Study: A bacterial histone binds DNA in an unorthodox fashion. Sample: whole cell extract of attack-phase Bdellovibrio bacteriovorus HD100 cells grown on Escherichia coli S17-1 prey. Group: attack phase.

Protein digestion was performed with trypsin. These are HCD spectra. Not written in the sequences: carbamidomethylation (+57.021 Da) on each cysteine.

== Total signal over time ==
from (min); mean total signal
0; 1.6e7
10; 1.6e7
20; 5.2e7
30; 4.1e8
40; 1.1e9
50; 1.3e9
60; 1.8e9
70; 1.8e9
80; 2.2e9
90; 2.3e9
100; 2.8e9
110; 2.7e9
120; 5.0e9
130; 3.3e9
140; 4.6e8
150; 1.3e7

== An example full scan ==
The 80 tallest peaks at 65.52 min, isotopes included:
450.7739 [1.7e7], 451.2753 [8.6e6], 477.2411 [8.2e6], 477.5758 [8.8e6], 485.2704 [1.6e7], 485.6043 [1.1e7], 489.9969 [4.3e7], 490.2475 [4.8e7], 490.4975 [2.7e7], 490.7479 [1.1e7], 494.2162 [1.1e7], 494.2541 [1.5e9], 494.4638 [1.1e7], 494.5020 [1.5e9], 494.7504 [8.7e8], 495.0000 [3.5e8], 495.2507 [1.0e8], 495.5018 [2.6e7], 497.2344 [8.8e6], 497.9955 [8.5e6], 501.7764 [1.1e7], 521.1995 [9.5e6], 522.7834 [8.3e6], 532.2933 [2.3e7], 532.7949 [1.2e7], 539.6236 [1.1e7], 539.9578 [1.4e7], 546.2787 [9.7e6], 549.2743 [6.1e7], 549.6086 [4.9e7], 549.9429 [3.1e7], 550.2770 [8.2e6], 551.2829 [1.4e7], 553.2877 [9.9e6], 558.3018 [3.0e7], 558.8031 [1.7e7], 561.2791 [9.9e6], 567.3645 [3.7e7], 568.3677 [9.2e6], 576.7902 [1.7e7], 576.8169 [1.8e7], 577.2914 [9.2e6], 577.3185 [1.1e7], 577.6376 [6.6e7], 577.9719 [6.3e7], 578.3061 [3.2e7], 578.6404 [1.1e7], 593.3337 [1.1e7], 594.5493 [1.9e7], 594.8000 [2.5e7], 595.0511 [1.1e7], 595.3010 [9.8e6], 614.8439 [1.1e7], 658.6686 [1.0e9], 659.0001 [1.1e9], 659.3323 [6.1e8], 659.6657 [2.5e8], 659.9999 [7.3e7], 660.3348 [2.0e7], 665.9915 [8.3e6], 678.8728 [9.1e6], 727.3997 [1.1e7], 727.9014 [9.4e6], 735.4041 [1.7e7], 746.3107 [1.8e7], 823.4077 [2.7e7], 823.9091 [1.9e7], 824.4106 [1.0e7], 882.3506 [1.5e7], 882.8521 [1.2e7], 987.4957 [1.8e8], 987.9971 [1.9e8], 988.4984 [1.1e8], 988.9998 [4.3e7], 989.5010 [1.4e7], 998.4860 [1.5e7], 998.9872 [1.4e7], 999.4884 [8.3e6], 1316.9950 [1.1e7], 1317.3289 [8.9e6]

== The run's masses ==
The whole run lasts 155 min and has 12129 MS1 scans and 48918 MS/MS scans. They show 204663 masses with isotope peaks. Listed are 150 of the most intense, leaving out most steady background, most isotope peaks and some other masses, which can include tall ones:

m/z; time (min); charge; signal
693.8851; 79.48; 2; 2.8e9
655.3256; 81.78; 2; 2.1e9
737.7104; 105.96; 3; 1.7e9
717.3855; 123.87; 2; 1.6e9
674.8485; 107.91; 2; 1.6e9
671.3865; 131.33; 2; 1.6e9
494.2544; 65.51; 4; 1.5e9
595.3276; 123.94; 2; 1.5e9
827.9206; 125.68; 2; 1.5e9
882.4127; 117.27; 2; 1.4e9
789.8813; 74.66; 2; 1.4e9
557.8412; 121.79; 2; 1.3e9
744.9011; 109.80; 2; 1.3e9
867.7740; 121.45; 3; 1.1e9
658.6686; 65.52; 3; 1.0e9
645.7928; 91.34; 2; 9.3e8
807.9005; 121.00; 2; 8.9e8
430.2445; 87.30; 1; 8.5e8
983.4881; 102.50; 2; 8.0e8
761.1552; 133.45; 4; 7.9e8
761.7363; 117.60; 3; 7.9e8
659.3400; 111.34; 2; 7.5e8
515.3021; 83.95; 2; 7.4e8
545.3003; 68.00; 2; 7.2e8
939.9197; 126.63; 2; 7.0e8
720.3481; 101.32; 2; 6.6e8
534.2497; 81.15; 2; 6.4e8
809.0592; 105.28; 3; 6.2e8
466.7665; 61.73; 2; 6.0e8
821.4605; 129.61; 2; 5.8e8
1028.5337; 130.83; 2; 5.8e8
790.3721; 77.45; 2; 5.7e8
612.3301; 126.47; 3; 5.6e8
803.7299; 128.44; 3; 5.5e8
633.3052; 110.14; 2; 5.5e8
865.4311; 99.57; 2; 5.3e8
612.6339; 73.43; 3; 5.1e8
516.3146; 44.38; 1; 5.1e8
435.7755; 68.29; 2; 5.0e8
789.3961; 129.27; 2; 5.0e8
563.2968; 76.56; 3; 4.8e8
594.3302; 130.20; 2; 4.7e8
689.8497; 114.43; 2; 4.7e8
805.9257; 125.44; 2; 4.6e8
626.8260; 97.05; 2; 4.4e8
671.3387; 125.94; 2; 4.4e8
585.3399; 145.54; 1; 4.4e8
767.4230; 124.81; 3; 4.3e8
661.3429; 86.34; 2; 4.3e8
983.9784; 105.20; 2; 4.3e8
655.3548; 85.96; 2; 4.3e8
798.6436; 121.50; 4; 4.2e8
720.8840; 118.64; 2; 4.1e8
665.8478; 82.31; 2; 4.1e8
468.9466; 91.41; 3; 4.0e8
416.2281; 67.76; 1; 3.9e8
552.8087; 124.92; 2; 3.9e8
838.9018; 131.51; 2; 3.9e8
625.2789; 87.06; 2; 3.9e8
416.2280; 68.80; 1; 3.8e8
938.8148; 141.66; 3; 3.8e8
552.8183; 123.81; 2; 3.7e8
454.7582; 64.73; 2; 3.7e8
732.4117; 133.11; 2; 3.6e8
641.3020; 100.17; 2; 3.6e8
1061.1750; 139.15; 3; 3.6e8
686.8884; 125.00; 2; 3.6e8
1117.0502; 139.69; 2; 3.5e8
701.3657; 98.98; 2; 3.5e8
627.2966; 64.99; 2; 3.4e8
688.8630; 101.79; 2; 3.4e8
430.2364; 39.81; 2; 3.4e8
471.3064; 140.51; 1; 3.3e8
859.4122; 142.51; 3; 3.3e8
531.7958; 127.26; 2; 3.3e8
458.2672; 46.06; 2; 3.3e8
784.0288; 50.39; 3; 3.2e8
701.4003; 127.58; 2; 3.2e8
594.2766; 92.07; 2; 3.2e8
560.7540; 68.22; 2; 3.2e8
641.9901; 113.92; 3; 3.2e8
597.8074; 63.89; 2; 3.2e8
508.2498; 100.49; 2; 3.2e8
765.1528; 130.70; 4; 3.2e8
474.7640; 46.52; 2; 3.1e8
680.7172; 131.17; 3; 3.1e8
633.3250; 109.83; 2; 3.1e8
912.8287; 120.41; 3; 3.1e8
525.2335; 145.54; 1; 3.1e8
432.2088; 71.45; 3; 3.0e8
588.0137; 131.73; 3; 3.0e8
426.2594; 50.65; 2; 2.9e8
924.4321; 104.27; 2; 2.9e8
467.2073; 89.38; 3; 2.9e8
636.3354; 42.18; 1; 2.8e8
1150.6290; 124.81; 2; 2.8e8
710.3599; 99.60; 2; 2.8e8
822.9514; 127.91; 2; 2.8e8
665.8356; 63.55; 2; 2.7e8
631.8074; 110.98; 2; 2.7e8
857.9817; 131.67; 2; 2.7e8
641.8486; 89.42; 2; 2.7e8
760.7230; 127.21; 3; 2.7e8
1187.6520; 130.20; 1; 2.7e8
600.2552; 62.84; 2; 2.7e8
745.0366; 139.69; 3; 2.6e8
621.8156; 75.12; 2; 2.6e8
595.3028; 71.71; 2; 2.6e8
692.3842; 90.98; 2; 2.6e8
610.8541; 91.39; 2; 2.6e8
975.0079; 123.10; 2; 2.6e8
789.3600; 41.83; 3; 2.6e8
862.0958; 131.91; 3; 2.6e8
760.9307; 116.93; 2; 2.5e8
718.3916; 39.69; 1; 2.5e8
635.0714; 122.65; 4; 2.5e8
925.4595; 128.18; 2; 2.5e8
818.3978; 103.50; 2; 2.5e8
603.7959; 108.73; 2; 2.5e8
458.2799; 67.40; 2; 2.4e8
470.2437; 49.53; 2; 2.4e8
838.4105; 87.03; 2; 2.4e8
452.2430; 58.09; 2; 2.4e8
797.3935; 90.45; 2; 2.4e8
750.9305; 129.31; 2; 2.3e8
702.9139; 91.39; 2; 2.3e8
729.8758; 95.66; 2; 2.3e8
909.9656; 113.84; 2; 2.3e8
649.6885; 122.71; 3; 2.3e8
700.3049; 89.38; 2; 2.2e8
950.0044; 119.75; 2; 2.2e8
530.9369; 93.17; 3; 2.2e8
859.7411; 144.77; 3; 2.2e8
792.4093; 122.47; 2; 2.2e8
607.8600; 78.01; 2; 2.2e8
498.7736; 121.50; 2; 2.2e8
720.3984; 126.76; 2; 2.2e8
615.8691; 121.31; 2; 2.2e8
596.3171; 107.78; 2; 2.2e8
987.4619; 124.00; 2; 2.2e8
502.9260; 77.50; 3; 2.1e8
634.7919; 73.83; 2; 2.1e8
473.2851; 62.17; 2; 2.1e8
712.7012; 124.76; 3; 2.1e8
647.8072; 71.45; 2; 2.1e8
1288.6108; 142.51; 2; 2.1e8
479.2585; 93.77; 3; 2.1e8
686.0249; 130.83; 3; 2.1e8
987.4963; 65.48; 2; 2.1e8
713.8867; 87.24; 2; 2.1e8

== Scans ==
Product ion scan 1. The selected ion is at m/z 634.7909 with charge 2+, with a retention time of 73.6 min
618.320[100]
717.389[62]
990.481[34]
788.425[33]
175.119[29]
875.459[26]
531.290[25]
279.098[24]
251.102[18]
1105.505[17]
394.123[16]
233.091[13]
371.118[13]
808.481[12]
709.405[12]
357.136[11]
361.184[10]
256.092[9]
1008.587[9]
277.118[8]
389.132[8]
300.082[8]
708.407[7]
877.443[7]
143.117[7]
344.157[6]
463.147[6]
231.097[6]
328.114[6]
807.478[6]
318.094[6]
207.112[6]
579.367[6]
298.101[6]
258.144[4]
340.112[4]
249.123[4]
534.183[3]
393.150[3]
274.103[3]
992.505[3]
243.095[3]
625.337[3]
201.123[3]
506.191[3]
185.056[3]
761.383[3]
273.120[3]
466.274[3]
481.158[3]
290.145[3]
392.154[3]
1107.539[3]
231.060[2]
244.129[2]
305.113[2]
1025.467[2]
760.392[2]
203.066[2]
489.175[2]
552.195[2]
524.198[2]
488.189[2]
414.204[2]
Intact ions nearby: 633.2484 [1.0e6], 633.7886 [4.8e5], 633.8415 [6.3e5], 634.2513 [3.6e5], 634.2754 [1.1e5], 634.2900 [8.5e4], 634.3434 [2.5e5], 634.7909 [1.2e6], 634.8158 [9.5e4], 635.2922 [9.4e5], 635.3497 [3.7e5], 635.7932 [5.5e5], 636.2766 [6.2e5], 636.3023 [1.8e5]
Hits:
1. YDDSAVSGIADR, firm
Source protein: EF-hand domain-containing protein (Bd2723, Q6MJP7)
Fragment assignments: 175.119 = y1; 185.056 = internal DS-H2O; 203.066 = internal DS; 231.060 = internal DD; 244.129 = internal VSG; 251.102 = a2; 256.092 = internal DSA-H2O; 258.144 = internal SAV; 273.120 = y2-NH3; 274.103 = internal DSA; 279.098 = b2; 290.145 = y2; 300.082 = internal DDS-H2O; 318.094 = internal DDS; 344.157 = y3-NH3; 361.184 = y3; 389.132 = internal DDSA; 394.123 = b3; 463.147 = b4-H2O; 481.158 = b4; 524.198 = a5; 531.290 = y5; 534.183 = b5-H2O; 552.195 = b5; 618.320 = y6; 717.389 = y7; 788.425 = y8; 875.459 = y9; 990.481 = y10; 1105.505 = y11

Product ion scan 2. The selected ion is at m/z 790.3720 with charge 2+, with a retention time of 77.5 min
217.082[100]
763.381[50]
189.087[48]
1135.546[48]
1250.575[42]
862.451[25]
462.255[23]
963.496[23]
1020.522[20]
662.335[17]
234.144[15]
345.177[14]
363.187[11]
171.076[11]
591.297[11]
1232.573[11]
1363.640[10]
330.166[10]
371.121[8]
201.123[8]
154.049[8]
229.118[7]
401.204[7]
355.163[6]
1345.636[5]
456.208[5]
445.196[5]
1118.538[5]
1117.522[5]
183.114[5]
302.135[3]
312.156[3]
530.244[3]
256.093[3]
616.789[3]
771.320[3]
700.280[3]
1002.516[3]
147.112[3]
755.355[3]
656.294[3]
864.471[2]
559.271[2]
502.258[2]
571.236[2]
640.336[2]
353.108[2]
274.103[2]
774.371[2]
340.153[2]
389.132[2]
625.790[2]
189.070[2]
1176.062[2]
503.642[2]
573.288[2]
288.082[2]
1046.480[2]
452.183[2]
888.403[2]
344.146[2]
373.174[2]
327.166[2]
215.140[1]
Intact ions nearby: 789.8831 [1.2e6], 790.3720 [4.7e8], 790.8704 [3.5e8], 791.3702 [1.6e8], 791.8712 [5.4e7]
Hits:
1. SELDN(deam)GTVTAEVESK, firm
Source protein: Major outer membrane protein (Bd0427, Q6MQN4)
Fragment assignments: 147.112 = y1; 183.114 = internal TV-H2O; 189.087 = a2; 201.123 = internal TV; 217.082 = b2; 229.118 = internal LD; 234.144 = y2; 256.093 = internal N(deam)GT-H2O; 274.103 = internal N(deam)GT; 288.082 = internal DN(deam)G; 302.135 = internal TAE; 312.156 = b3-H2O; 330.166 = b3; 344.146 = internal LDN(deam); 345.177 = y3-H2O; 363.187 = y3; 373.174 = internal N(deam)GTV; 389.132 = internal DN(deam)GT; 401.204 = internal VTAE; 445.196 = b4; 462.255 = y4; 559.271 = y11-H2O^2+; 573.288 = y5-H2O; 591.297 = y5; 616.789 = y12-H2O^2+; 625.790 = y12^2+; 662.335 = y6; 700.280 = b7-H2O; 763.381 = y7; 862.451 = y8; 963.496 = y9; 1002.516 = y10-H2O; 1020.522 = y10; 1135.546 = y11; 1232.573 = y12-H2O; 1250.575 = y12; 1345.636 = y13-H2O

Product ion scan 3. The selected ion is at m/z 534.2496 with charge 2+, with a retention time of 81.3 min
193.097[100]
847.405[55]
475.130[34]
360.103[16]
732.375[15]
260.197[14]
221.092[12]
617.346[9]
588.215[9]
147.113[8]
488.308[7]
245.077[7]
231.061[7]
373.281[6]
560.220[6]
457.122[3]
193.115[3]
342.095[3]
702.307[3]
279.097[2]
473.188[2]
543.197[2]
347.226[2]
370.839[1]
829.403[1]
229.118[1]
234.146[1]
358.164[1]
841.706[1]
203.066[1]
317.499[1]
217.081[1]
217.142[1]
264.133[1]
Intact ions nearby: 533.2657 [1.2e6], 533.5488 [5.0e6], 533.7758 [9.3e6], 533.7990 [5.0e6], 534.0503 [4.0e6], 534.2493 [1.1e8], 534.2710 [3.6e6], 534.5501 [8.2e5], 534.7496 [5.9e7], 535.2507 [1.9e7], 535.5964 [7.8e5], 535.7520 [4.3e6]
Hits:
1. GYDDEDILK, firm
Source protein: Outer membrane porin C (ompC, P06996, Escherichia coli)
Fragment assignments: 147.113 = y1; 193.097 = a2; 203.066 = internal DD-CO; 217.081 = internal DE-CO; 221.092 = b2; 229.118 = internal DI; 231.061 = internal DD; 245.077 = internal DE; 260.197 = y2; 279.097 = internal YD; 342.095 = internal DDE-H2O; 358.164 = internal EDI; 360.103 = internal DDE; 373.281 = y3; 473.188 = internal DEDI; 475.130 = internal DDED; 488.308 = y4; 617.346 = y5; 732.375 = y6; 847.405 = y7

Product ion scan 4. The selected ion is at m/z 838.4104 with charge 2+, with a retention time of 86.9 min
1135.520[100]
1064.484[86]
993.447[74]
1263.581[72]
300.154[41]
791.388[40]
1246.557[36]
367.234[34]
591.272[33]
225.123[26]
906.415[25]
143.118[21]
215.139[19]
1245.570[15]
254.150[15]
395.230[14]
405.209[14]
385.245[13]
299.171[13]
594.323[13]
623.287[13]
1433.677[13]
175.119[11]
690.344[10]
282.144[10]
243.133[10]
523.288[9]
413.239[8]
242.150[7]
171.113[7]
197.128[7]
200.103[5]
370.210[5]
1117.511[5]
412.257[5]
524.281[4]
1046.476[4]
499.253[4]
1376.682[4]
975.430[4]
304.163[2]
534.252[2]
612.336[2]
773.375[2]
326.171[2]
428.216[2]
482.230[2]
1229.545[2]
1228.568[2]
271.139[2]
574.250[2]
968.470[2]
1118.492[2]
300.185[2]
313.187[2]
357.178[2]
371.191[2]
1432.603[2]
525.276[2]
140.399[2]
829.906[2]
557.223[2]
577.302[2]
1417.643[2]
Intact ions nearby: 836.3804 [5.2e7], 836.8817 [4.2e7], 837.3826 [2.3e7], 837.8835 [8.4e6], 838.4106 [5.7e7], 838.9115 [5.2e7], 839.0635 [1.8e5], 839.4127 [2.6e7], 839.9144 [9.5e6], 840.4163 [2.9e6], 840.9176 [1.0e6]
Hits:
1. ELGIQAASDTVGETER, firm
Source protein: Flagellin (fliC5, Q6H8R3)
Fragment assignments: 143.118 = internal LG-CO; 171.113 = internal LG; 175.119 = y1; 200.103 = internal QA; 215.139 = a2; 225.123 = b2-H2O; 242.150 = internal IQ; 243.133 = b2; 271.139 = internal QAA; 282.144 = b3-H2O; 299.171 = internal GIQ; 300.154 = b3; 304.163 = y2; 313.187 = internal IQA; 370.210 = internal GIQA; 385.245 = a4; 395.230 = b4-H2O; 405.209 = y3; 412.257 = internal LGIQ; 413.239 = b4; 523.288 = b5-H2O; 534.252 = y4; 574.250 = y5-NH3; 591.272 = y5; 594.323 = b6-H2O; 612.336 = b6; 623.287 = y12-H2O^2+; 690.344 = y6; 773.375 = y7-H2O; 791.388 = y7; 906.415 = y8; 968.470 = b10-H2O; 975.430 = y9-H2O; 993.447 = y9; 1046.476 = y10-H2O; 1064.484 = y10; 1117.511 = y11-H2O; 1118.492 = y11-NH3; 1135.520 = y11; 1245.570 = y12-H2O; 1246.557 = y12-NH3; 1263.581 = y12; 1433.677 = y14

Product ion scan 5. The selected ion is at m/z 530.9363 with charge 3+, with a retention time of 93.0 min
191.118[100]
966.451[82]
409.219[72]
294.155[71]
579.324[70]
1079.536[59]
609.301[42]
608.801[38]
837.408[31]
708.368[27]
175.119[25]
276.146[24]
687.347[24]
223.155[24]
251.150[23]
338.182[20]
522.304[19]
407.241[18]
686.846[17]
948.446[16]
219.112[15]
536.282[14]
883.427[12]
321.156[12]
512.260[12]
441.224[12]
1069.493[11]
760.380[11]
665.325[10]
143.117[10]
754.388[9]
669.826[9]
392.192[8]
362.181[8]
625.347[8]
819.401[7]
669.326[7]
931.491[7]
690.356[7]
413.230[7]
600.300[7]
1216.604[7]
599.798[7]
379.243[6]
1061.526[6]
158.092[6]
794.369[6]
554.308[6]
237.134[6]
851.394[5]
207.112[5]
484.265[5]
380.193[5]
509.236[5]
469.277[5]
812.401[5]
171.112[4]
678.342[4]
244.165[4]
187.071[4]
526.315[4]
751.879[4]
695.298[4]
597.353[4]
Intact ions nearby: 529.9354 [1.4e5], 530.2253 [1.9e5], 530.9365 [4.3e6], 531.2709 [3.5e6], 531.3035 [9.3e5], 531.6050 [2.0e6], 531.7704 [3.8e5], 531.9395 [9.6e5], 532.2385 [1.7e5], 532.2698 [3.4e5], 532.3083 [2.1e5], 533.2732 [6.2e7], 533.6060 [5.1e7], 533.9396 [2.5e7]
Hits:
1. AFGVHIEEEGLAYR, firm
Source protein: Alkyl hydroperoxide reductase C (ahpC, Q6MK92)
Fragment assignments: 143.117 = internal GL-CO; 158.092 = y1-NH3; 171.112 = internal GL; 175.119 = y1; 187.071 = internal EG; 191.118 = a2; 219.112 = b2; 223.155 = internal HI-CO; 237.134 = internal VH; 251.150 = internal HI; 294.155 = internal GVH; 321.156 = y2-NH3; 338.182 = y2; 362.181 = internal HIE-H2O; 380.193 = internal HIE; 392.192 = y3-NH3; 407.241 = internal GVHI; 409.219 = y3; 441.224 = internal FGVH; 484.265 = a5; 509.236 = internal HIEE; 512.260 = b5; 522.304 = y4; 579.324 = y5; 597.353 = a6; 599.798 = y10-H2O^2+; 600.300 = y10-H2O^2+ 13C; 608.801 = y10^2+; 609.301 = y10^2+ 13C; 625.347 = b6; 686.846 = y12^2+; 687.347 = y12^2+ 13C; 690.356 = y6-H2O; 708.368 = y6; 754.388 = b7; 760.380 = y13^2+; 819.401 = y7-H2O; 837.408 = y7; 883.427 = b8; 948.446 = y8-H2O; 966.451 = y8; 1061.526 = y9-H2O; 1069.493 = b10; 1079.536 = y9; 1216.604 = y10

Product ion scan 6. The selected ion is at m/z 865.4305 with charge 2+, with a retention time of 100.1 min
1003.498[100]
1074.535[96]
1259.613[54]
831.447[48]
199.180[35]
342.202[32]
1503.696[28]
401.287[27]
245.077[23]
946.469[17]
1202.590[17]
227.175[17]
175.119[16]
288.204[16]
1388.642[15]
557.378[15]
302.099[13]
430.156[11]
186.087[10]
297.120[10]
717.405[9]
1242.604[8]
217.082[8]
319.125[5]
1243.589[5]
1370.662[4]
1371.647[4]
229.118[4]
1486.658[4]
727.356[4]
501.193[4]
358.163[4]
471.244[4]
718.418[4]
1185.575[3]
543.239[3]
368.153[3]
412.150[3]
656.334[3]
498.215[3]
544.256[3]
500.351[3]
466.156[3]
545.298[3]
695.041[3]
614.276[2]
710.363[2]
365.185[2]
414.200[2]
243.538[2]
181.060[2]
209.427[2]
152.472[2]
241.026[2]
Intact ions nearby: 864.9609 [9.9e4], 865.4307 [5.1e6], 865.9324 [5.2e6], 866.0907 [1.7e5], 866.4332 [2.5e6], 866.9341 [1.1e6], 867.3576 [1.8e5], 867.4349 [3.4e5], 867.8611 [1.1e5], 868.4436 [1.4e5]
Hits:
1. LLDEGQAGDNCGVLLR, firm
Source protein: Elongation factor Tu (tuf, Q6MJ00)
Fragment assignments: 175.119 = y1; 186.087 = internal GQ; 199.180 = a2; 217.082 = internal DE-CO; 227.175 = b2; 229.118 = internal LD; 245.077 = internal DE; 288.204 = y2; 302.099 = internal DEG; 342.202 = b3; 358.163 = internal LDE; 401.287 = y3; 430.156 = internal DEGQ; 471.244 = b4; 500.351 = y4; 557.378 = y5; 656.334 = b6; 717.405 = y6; 727.356 = b7; 831.447 = y7; 946.469 = y8; 1003.498 = y9; 1074.535 = y10; 1185.575 = y11-NH3; 1202.590 = y11; 1242.604 = y12-NH3; 1259.613 = y12; 1370.662 = y13-H2O; 1371.647 = y13-NH3; 1388.642 = y13; 1486.658 = y14-NH3; 1503.696 = y14

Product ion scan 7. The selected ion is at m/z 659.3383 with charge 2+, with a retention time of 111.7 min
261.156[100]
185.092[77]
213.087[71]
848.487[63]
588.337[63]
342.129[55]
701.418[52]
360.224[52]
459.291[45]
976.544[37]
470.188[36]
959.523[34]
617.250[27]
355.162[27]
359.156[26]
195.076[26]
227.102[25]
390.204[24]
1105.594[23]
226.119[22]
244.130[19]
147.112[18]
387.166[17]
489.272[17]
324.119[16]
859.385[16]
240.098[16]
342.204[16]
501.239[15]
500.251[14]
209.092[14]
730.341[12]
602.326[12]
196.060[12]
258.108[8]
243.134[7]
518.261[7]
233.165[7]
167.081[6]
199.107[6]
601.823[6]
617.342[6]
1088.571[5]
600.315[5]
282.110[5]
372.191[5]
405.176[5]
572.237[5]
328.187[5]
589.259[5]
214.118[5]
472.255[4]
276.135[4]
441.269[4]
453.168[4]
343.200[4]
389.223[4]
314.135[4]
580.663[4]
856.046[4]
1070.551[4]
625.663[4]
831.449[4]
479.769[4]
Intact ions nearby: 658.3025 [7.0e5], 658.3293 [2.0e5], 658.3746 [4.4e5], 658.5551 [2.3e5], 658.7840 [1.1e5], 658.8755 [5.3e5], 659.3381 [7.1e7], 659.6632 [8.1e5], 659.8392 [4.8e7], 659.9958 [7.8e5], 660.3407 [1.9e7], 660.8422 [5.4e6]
Hits:
1. DPEQFIEVVNK, firm
Source protein: Disulfide interchange protein (Bd0789, Q6MPQ8)
Fragment assignments: 147.112 = y1; 185.092 = a2; 195.076 = b2-H2O; 199.107 = internal PE-CO; 209.092 = internal PE-H2O; 213.087 = b2; 214.118 = internal VN; 227.102 = internal PE; 240.098 = internal EQ-H2O; 243.134 = internal IE; 244.130 = y2-NH3; 258.108 = internal EQ; 261.156 = y2; 276.135 = internal QF; 314.135 = a3; 324.119 = b3-H2O; 328.187 = internal EVV; 342.129 = b3; 342.204 = y6-H2O^2+; 343.200 = y3-NH3; 355.162 = internal PEQ; 360.224 = y3; 372.191 = internal FIE-H2O; 387.166 = internal EQF-H2O; 390.204 = internal FIE; 405.176 = internal EQF; 441.269 = internal IEVV; 459.291 = y4; 470.188 = b4; 479.769 = y8-H2O^2+; 489.272 = internal FIEV; 518.261 = internal EQFI; 588.337 = y5; 589.259 = a5; 601.823 = y10^2+; 617.250 = b5; 701.418 = y6; 730.341 = b6; 848.487 = y7; 859.385 = b7; 959.523 = y8-NH3; 976.544 = y8; 1088.571 = y9-NH3; 1105.594 = y9

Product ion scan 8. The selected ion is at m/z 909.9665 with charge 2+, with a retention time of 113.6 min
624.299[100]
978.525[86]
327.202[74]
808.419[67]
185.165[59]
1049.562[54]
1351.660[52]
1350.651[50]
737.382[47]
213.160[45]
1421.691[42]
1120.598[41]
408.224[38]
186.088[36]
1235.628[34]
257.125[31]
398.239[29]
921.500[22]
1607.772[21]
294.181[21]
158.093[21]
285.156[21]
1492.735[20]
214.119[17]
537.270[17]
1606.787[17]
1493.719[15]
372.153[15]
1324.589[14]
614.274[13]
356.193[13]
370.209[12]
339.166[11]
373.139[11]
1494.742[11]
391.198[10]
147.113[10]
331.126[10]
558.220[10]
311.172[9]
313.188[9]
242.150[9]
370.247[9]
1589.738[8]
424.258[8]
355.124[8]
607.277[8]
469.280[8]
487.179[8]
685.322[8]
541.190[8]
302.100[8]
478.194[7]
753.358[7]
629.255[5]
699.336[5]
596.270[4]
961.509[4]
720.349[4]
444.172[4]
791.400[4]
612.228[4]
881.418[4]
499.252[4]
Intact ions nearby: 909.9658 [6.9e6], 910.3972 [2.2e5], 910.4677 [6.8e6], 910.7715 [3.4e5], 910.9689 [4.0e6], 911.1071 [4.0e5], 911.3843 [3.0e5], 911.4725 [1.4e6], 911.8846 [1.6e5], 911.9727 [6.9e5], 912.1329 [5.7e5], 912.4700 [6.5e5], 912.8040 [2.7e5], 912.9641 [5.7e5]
Hits:
1. IVNAADDAAGLAISENFK, firm
Source protein: Flagellin (fliC1, Q5W1M9)
Fragment assignments: 147.113 = y1; 158.093 = internal NA-CO; 185.165 = a2; 186.088 = internal NA; 213.160 = b2; 214.119 = internal VN; 242.150 = internal AGL; 257.125 = internal NAA; 285.156 = internal VNA; 294.181 = y2; 302.100 = internal ADD; 313.188 = internal AAGL; 327.202 = b3; 331.126 = internal SEN; 356.193 = internal VNAA; 370.247 = a4; 372.153 = internal NAAD; 391.198 = y3-NH3; 398.239 = b4; 408.224 = y3; 469.280 = b5; 478.194 = internal SENF; 537.270 = y4; 607.277 = y5-NH3; 624.299 = y5; 699.336 = b7; 720.349 = y6-NH3; 737.382 = y6; 791.400 = y7-NH3; 808.419 = y7; 921.500 = y8; 978.525 = y9; 1049.562 = y10; 1120.598 = y11; 1235.628 = y12; 1350.651 = y13; 1351.660 = y13 13C; 1421.691 = y14; 1492.735 = y15; 1589.738 = y16-NH3

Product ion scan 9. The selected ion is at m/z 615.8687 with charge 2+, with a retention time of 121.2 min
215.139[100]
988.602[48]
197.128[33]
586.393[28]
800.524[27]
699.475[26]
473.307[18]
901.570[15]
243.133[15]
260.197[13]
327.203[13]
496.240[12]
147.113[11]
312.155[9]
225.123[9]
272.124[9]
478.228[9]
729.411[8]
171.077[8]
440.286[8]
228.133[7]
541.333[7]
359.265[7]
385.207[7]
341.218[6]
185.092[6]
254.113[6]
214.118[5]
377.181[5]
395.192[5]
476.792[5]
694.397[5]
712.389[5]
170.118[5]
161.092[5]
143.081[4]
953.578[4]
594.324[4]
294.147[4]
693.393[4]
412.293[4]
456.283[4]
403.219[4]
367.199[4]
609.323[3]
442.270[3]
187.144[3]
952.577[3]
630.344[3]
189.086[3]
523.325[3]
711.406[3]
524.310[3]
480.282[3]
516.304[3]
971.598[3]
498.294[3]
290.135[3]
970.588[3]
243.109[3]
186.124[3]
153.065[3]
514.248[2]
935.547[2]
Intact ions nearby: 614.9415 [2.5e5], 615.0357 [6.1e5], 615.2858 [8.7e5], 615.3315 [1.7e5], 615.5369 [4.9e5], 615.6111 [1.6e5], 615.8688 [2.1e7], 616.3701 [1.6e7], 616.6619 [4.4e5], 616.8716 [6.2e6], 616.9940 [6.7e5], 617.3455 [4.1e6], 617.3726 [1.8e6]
Hits:
1. EISTTLLNVIK, firm
Source protein: Citrate synthase (cit, Q6MK98)
Fragment assignments: 147.113 = y1; 161.092 = internal ST-CO; 171.077 = internal ST-H2O; 186.124 = internal NV-CO; 189.086 = internal ST; 214.118 = internal NV; 215.139 = a2; 225.123 = b2-H2O; 228.133 = internal LN; 243.133 = b2; 260.197 = y2; 272.124 = internal STT-H2O; 290.135 = internal STT; 312.155 = b3-H2O; 327.203 = internal LNV; 341.218 = internal LLN; 359.265 = y3; 403.219 = internal ISTT; 440.286 = internal LLNV; 456.283 = y4-NH3; 473.307 = y4; 514.248 = b5-H2O; 586.393 = y5; 699.475 = y6; 800.524 = y7; 901.570 = y8; 970.588 = y9-H2O; 971.598 = y9-H2O 13C; 988.602 = y9

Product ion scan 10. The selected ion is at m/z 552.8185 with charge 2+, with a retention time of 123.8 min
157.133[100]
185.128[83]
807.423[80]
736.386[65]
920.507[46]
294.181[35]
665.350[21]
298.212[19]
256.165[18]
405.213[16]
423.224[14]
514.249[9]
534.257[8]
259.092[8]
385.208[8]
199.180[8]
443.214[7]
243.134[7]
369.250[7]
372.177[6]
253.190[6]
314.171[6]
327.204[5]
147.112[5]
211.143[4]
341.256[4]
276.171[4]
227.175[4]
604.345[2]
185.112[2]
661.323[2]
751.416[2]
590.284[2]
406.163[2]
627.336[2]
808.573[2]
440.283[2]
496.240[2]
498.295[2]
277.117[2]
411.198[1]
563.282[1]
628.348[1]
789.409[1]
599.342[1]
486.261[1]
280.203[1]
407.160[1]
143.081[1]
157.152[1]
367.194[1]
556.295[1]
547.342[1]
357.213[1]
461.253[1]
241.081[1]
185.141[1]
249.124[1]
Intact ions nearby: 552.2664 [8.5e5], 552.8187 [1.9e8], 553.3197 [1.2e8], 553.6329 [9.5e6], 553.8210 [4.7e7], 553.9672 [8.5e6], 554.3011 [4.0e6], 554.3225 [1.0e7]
Hits:
1. ALLAALEEFK, firm
Source protein: ATP synthase subunit alpha (atpA, Q6MGM5)
Fragment assignments: 143.081 = internal AA; 147.112 = y1; 157.133 = a2; 185.128 = b2; 199.180 = internal LL-CO; 227.175 = internal LL; 241.081 = internal EE-H2O; 243.134 = internal LE; 249.124 = internal EF-CO; 256.165 = internal LAA; 259.092 = internal EE; 276.171 = y2-H2O; 277.117 = internal EF; 280.203 = b3-H2O; 294.181 = y2; 298.212 = b3; 314.171 = internal ALE; 341.256 = a4; 369.250 = b4; 372.177 = internal LEE; 385.208 = internal AALE; 405.213 = y3-H2O; 406.163 = internal EEF; 423.224 = y3; 440.283 = b5; 443.214 = internal ALEE; 534.257 = y4-H2O; 665.350 = y5; 736.386 = y6; 789.409 = y7-H2O; 807.423 = y7; 920.507 = y8

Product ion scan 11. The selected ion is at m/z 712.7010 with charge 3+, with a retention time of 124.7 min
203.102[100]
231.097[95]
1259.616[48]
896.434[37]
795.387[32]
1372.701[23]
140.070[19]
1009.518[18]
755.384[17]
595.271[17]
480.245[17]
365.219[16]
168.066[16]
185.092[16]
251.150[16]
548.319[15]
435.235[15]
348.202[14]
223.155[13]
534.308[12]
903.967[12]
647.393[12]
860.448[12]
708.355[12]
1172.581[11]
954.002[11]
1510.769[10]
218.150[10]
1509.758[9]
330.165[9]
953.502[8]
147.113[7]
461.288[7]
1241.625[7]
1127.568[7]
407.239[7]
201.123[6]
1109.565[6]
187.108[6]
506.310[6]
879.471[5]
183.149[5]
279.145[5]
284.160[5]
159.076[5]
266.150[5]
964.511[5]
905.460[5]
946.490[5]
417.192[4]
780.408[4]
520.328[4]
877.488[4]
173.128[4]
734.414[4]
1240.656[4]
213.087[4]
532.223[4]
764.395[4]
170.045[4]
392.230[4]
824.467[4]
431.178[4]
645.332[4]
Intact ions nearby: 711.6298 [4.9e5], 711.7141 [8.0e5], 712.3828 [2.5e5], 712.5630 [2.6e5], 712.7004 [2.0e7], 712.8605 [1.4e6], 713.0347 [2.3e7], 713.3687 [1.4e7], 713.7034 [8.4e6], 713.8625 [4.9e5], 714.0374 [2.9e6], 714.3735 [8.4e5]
Hits:
1. TEVSPIHISYLTSLDDFAK, firm
Source protein: PilZ domain-containing protein (Bd3737, Q6MH26)
Fragment assignments: 147.113 = y1; 185.092 = internal SP; 187.108 = internal VS; 201.123 = y2-NH3; 203.102 = a2; 213.087 = b2-H2O; 218.150 = y2; 223.155 = internal IH-CO; 231.097 = b2; 251.150 = internal IH; 266.150 = internal VSP-H2O; 284.160 = internal VSP; 330.165 = b3; 348.202 = internal PIH; 365.219 = y3; 431.178 = internal SLDD; 435.235 = internal SPIH; 461.288 = internal PIHI; 480.245 = y4; 548.319 = internal PIHIS; 595.271 = y5; 708.355 = y6; 755.384 = y13^2+; 764.395 = b7; 795.387 = y7; 860.448 = y15^2+; 896.434 = y8; 903.967 = y16^2+; 946.490 = b9-H2O; 953.502 = y17^2+; 954.002 = y17^2+ 13C; 964.511 = b9; 1009.518 = y9; 1109.565 = b10-H2O; 1127.568 = b10; 1172.581 = y10; 1240.656 = b11; 1259.616 = y11; 1372.701 = y12; 1509.758 = y13; 1510.769 = y13 13C

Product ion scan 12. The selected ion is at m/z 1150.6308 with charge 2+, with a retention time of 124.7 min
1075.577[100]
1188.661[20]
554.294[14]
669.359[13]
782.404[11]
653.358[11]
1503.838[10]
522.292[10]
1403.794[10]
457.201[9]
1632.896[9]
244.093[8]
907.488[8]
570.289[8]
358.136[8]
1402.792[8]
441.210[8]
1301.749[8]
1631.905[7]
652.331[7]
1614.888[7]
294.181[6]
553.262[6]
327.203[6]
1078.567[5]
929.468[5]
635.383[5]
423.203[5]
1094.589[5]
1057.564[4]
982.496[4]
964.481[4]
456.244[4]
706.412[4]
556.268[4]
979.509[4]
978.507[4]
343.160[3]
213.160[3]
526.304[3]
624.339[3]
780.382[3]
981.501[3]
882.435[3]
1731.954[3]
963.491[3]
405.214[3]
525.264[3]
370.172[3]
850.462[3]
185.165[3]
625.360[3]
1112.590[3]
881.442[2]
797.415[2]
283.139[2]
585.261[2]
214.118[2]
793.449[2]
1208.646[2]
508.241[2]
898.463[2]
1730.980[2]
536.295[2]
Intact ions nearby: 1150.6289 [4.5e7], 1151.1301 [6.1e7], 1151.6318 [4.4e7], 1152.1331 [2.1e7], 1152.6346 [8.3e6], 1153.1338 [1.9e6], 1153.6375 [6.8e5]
Hits:
1. LVNENVQTTLIPAGGSAIVEFK, firm
Source protein: Copper-containing nitrite reductase (Bd2608, Q6MK08)
Fragment assignments: 185.165 = a2; 213.160 = b2; 214.118 = internal VN; 244.093 = internal NE; 283.139 = internal PAGG; 294.181 = y2; 327.203 = b3; 343.160 = internal VNE; 358.136 = internal NEN; 370.172 = internal PAGGS; 405.214 = y3-H2O; 441.210 = internal PAGGSA; 456.244 = b4; 457.201 = internal VNEN; 522.292 = y4; 553.262 = b5-NH3; 570.289 = b5; 652.331 = b6-NH3; 669.359 = b6; 706.412 = y6; 780.382 = b7-NH3; 793.449 = y7; 797.415 = b7; 850.462 = y8; 881.442 = b8-NH3; 898.463 = b8; 907.488 = y9; 981.501 = b9-H2O; 1057.564 = y11-H2O; 1075.577 = y11; 1094.589 = b10-H2O; 1112.590 = b10; 1188.661 = y12; 1208.646 = b11-NH3; 1301.749 = y13; 1402.792 = y14; 1403.794 = y14 13C; 1503.838 = y15; 1631.905 = y16; 1632.896 = y16 13C; 1730.980 = y17

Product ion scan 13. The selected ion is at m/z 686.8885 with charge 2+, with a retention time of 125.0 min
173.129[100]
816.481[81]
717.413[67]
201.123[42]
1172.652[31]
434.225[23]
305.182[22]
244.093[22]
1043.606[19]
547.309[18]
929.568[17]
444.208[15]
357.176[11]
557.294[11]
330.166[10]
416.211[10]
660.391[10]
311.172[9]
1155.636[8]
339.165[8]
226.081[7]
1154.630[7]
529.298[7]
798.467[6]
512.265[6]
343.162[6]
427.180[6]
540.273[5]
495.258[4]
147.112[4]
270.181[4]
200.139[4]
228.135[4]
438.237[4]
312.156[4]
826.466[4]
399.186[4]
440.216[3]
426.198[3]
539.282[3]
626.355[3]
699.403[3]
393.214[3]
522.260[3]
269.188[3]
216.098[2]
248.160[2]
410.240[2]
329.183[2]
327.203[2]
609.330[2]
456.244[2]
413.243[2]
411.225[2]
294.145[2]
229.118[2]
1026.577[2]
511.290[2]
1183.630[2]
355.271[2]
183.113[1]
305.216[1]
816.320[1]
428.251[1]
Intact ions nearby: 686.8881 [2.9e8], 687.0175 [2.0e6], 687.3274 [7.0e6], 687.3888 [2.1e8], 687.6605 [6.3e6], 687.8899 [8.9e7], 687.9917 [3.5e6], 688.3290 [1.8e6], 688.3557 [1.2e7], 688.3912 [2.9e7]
Hits:
1. TVENIVGLIEGTK, firm
Source protein: Peptidyl-prolyl cis-trans isomerase (ppiA, Q6MRB4)
Fragment assignments: 147.112 = y1; 173.129 = a2; 183.113 = b2-H2O; 200.139 = internal NI-CO; 201.123 = b2; 216.098 = internal EN-CO; 226.081 = internal EN-H2O; 228.135 = internal NI; 229.118 = internal VE; 244.093 = internal EN; 248.160 = y2; 270.181 = internal IVG; 305.182 = y3; 312.156 = b3-H2O; 327.203 = internal NIV; 330.166 = b3; 339.165 = internal ENI-H2O; 343.162 = internal VEN; 357.176 = internal ENI; 416.211 = y4-H2O; 426.198 = b4-H2O; 427.180 = b4-NH3; 434.225 = y4; 444.208 = b4; 456.244 = internal VENI; 529.298 = y5-H2O; 539.282 = b5-H2O; 547.309 = y5; 557.294 = b5; 660.391 = y6; 699.403 = y7-H2O; 717.413 = y7; 798.467 = y8-H2O; 816.481 = y8; 826.466 = b8; 929.568 = y9; 1026.577 = y10-NH3; 1043.606 = y10; 1172.652 = y11

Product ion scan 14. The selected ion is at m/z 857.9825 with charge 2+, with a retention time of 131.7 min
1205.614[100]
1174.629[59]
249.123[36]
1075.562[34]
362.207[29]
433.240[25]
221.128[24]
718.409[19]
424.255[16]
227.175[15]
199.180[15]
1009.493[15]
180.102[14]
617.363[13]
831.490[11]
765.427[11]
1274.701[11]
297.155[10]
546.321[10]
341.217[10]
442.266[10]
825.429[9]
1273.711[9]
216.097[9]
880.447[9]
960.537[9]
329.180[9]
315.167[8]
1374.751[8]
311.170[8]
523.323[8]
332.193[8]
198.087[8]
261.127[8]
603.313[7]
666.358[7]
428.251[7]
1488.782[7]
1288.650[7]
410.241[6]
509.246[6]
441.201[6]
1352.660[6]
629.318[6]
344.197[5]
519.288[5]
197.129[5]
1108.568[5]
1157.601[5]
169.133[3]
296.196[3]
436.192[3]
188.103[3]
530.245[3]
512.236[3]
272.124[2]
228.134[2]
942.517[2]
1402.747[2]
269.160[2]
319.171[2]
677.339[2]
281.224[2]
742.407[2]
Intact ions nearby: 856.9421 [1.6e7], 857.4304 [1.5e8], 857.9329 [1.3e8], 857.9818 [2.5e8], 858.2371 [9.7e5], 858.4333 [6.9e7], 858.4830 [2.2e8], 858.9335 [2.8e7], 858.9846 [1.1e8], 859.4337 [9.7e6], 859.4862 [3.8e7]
Hits:
1. ILNTVVDEITAITGQK, firm
Source protein: Large ribosomal subunit protein uL5 (rplE, Q6MJ25)
Fragment assignments: 188.103 = internal NT-CO; 198.087 = internal NT-H2O; 199.180 = a2; 216.097 = internal NT; 227.175 = b2; 228.134 = internal LN; 311.170 = internal LNT-H2O; 315.167 = y3-NH3; 329.180 = internal LNT; 332.193 = y3; 341.217 = b3; 424.255 = b4-H2O; 428.251 = internal LNTV; 433.240 = y4; 442.266 = b4; 523.323 = b5-H2O; 546.321 = y5; 617.363 = y6; 718.409 = y7; 831.490 = y8; 942.517 = y9-H2O; 960.537 = y9; 1075.562 = y10; 1157.601 = y11-NH3; 1174.629 = y11; 1273.711 = y12; 1374.751 = y13; 1488.782 = y14

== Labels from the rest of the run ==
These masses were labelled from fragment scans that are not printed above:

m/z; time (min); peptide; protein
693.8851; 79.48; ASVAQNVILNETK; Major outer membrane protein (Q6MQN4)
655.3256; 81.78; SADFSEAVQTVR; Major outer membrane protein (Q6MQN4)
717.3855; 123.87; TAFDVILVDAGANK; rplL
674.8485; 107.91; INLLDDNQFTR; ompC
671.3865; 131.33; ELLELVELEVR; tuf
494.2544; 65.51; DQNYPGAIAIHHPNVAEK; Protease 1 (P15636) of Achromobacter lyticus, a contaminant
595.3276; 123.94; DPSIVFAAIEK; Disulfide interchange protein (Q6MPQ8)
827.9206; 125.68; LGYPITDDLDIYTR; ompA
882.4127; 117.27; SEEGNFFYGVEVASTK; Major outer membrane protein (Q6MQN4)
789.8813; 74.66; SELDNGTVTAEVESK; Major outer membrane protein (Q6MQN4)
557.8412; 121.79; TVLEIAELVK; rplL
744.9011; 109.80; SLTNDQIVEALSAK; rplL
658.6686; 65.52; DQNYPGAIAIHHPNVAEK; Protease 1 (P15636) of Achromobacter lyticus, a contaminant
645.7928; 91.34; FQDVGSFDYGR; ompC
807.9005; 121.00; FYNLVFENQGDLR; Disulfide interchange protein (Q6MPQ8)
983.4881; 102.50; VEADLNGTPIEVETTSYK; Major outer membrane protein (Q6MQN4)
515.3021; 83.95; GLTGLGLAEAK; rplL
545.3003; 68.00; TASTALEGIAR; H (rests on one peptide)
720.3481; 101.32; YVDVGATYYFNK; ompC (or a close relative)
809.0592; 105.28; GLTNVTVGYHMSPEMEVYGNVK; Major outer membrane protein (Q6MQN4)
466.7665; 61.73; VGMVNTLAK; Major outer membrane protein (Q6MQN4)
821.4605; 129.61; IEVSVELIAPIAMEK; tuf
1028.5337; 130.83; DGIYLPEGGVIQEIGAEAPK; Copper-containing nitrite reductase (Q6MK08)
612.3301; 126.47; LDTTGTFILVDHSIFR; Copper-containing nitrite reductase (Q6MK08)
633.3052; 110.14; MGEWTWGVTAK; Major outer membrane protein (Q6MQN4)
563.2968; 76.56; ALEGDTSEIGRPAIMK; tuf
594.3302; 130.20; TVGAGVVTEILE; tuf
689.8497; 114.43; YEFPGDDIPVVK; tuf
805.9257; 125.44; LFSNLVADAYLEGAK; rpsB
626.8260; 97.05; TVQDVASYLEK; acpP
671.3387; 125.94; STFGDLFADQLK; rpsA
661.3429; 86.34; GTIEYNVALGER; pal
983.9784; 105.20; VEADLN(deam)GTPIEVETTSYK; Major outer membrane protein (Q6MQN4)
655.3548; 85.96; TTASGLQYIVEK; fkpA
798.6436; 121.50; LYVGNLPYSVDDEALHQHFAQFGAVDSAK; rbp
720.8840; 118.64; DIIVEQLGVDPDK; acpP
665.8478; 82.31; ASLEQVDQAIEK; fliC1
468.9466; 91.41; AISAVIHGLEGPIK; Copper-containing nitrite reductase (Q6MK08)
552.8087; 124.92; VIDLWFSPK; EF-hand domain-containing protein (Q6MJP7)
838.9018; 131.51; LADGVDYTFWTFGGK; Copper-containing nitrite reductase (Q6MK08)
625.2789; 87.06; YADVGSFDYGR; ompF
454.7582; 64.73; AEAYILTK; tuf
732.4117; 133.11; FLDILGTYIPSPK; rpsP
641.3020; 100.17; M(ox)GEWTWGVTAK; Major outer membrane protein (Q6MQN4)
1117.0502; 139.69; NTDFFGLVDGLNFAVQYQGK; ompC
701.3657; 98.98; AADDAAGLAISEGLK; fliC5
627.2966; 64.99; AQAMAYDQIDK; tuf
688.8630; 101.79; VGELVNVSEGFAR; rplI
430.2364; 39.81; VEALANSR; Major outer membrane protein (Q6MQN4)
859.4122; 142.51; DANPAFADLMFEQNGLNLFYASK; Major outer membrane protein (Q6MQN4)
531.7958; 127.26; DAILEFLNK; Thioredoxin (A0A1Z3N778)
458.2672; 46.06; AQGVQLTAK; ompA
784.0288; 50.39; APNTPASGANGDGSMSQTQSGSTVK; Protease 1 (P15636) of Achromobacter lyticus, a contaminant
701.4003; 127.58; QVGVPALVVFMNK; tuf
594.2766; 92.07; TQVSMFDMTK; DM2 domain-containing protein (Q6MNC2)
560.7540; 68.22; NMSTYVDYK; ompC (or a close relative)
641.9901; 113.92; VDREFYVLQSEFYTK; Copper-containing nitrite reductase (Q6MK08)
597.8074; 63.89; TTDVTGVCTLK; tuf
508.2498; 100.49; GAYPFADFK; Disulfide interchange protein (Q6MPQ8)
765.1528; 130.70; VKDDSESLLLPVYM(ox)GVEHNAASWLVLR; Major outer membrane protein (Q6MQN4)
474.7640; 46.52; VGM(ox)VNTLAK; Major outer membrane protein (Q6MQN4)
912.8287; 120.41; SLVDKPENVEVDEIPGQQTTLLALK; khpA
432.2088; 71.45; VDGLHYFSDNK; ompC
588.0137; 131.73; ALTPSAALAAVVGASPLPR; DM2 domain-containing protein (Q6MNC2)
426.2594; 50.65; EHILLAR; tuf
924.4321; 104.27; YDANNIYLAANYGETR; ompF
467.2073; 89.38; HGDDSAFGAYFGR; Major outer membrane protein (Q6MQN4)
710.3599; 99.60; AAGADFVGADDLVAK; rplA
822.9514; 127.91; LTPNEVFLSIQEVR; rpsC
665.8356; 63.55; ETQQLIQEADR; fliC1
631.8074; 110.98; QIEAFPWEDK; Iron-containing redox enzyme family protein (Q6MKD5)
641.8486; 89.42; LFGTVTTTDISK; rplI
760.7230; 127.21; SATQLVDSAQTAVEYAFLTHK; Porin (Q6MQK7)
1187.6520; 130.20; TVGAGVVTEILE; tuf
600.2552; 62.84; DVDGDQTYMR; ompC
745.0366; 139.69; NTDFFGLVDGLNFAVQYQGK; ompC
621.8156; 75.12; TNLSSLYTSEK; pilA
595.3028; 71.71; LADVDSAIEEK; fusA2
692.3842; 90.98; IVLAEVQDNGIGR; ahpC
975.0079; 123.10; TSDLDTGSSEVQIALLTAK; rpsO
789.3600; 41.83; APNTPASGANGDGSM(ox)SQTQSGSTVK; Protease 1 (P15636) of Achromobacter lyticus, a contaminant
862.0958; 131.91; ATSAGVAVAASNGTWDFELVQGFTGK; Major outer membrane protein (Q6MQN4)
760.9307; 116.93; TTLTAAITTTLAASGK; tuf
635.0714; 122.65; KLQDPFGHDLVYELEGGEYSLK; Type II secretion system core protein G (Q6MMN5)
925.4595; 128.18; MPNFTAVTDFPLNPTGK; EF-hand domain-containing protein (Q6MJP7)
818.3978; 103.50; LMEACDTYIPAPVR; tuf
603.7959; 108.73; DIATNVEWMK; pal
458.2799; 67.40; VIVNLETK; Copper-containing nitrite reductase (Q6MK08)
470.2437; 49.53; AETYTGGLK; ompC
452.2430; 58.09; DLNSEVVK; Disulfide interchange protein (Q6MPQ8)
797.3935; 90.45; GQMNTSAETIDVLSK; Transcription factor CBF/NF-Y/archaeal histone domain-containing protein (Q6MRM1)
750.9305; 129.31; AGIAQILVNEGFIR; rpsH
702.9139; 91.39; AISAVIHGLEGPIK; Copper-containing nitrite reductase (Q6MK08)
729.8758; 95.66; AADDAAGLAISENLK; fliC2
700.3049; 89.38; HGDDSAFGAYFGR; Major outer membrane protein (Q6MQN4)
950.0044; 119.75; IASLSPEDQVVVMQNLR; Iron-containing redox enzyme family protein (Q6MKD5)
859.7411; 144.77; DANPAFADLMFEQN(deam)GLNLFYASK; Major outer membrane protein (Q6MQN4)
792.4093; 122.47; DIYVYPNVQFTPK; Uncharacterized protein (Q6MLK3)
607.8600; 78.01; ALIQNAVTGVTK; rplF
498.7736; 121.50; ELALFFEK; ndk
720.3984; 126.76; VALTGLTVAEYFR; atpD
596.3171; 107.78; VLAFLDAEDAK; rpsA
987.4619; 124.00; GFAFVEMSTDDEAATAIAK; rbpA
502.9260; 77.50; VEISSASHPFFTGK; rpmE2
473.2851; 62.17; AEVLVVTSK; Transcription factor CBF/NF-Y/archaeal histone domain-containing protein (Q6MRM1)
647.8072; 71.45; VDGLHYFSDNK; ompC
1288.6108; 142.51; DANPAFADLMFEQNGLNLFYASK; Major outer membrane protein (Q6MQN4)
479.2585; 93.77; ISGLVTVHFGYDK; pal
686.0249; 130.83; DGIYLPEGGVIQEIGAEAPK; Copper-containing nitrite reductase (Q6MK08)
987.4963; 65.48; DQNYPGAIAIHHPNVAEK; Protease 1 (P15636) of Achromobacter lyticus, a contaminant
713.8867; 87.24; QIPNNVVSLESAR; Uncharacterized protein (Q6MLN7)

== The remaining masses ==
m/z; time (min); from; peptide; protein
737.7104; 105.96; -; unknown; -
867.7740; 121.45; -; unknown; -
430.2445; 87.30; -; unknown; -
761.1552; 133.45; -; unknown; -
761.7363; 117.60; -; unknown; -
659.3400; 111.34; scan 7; DPEQFIEVVNK; Disulfide interchange protein (Q6MPQ8)
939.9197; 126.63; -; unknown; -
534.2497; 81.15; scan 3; GYDDEDILK; ompC
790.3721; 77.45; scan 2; SELDN(deam)GTVTAEVESK; Major outer membrane protein (Q6MQN4)
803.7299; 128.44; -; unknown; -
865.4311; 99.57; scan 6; LLDEGQAGDNCGVLLR; tuf
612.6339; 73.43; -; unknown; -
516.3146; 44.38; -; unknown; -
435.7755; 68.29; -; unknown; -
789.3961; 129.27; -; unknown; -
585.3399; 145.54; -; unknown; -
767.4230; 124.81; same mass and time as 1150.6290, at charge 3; LVNENVQTTLIPAGGSAIVEFK; Copper-containing nitrite reductase (Q6MK08)
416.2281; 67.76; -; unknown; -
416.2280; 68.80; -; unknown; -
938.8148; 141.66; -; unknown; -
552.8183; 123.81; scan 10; ALLAALEEFK; atpA
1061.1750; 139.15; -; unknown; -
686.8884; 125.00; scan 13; TVENIVGLIEGTK; ppiA
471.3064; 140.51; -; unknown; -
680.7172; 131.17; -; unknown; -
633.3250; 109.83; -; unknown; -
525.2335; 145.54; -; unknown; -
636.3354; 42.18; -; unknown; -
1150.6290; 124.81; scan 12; LVNENVQTTLIPAGGSAIVEFK; Copper-containing nitrite reductase (Q6MK08)
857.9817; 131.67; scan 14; ILNTVVDEITAITGQK; rplE
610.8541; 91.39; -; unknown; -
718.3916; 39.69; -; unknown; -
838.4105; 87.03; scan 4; ELGIQAASDTVGETER; fliC5
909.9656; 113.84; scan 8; IVNAADDAAGLAISENFK; fliC1
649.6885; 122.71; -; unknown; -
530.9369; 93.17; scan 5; AFGVHIEEEGLAYR; ahpC
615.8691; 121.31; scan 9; EISTTLLNVIK; cit
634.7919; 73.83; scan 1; YDDSAVSGIADR; EF-hand domain-containing protein (Q6MJP7)
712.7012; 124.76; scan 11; TEVSPIHISYLTSLDDFAK; PilZ domain-containing protein (Q6MH26)

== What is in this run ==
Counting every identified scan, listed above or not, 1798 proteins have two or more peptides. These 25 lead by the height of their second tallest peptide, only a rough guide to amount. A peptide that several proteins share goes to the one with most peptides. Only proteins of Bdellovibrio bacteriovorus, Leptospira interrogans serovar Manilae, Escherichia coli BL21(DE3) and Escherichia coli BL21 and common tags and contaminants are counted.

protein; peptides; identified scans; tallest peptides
Major outer membrane protein (Bd0427, Q6MQN4); 61; 314; 2.8e9 2.1e9 1.4e9
Large ribosomal subunit protein bL12 (rplL, Q6MJ06); 20; 61; 1.6e9 1.3e9 1.3e9
Outer membrane porin C (ompC, P06996, Escherichia coli); 51; 195; 1.6e9 9.3e8 6.6e8
Disulfide interchange protein (Bd0789, Q6MPQ8); 28; 104; 1.5e9 8.9e8 7.5e8
Elongation factor Tu (tuf, Q6MJ00); 55; 279; 1.6e9 7.6e8 5.8e8
Copper-containing nitrite reductase (Bd2608, Q6MK08); 49; 128; 5.8e8 5.6e8 4.0e8
Acyl carrier protein (acpP, Q6MLJ8); 8; 15; 4.4e8 4.1e8 7.5e6
Outer membrane protein A (ompA, P0A911, Escherichia coli); 24; 46; 1.5e9 3.3e8 2.0e8
Trypsin (P00761, Sus scrofa), a common contaminant; 16; 39; 4.4e8 3.3e8 1.6e8
Protease 1 (P15636, Achromobacter lyticus), a common contaminant; 23; 81; 1.5e9 3.2e8 1.4e8
DM2 domain-containing protein (Bd1337, Q6MNC2); 15; 67; 3.2e8 3.0e8 1.1e7
Outer membrane porin F (ompF, P02931, Escherichia coli); 29; 89; 3.9e8 2.9e8 1.7e8
Flagellin (fliC1, Q5W1M9); 31; 93; 4.1e8 2.7e8 2.3e8
Large ribosomal subunit protein bL9 (rplI, Q6MRP1); 12; 22; 3.4e8 2.7e8 7.3e7
Peptidoglycan-associated lipoprotein (pal, Q6MQ51); 14; 70; 4.3e8 2.5e8 2.1e8
EF-hand domain-containing protein (Bd2723, Q6MJP7); 25; 59; 3.9e8 2.5e8 2.1e8
Flagellin (fliC5, Q6H8R3); 28; 87; 3.5e8 2.4e8 2.0e8
Small ribosomal subunit protein bS1 (rpsA, Q6MP05); 40; 94; 4.4e8 2.2e8 1.7e8
Iron-containing redox enzyme family protein (Bd2464, Q6MKD5); 18; 63; 2.7e8 2.2e8 1.1e8
Alkyl hydroperoxide reductase C (ahpC, Q6MK92); 19; 46; 2.6e8 2.2e8 1.7e8
Nucleoside diphosphate kinase (ndk, Q6MGU4); 11; 31; 2.3e8 2.2e8 1.8e8
Flagellin (fliC2, Q6H8R6); 19; 49; 2.3e8 2.1e8 1.9e8
Small ribosomal subunit protein uS2 (rpsB, Q6MGY6); 23; 44; 4.6e8 2.1e8 1.3e8
Transcription factor CBF/NF-Y/archaeal histone domain-containing protein (Bd0055, Q6MRM1); 5; 29; 2.4e8 2.1e8 2.0e8
Elongation factor G 2 (fusA2, Q6MP77); 52; 129; 2.6e8 2.0e8 1.8e8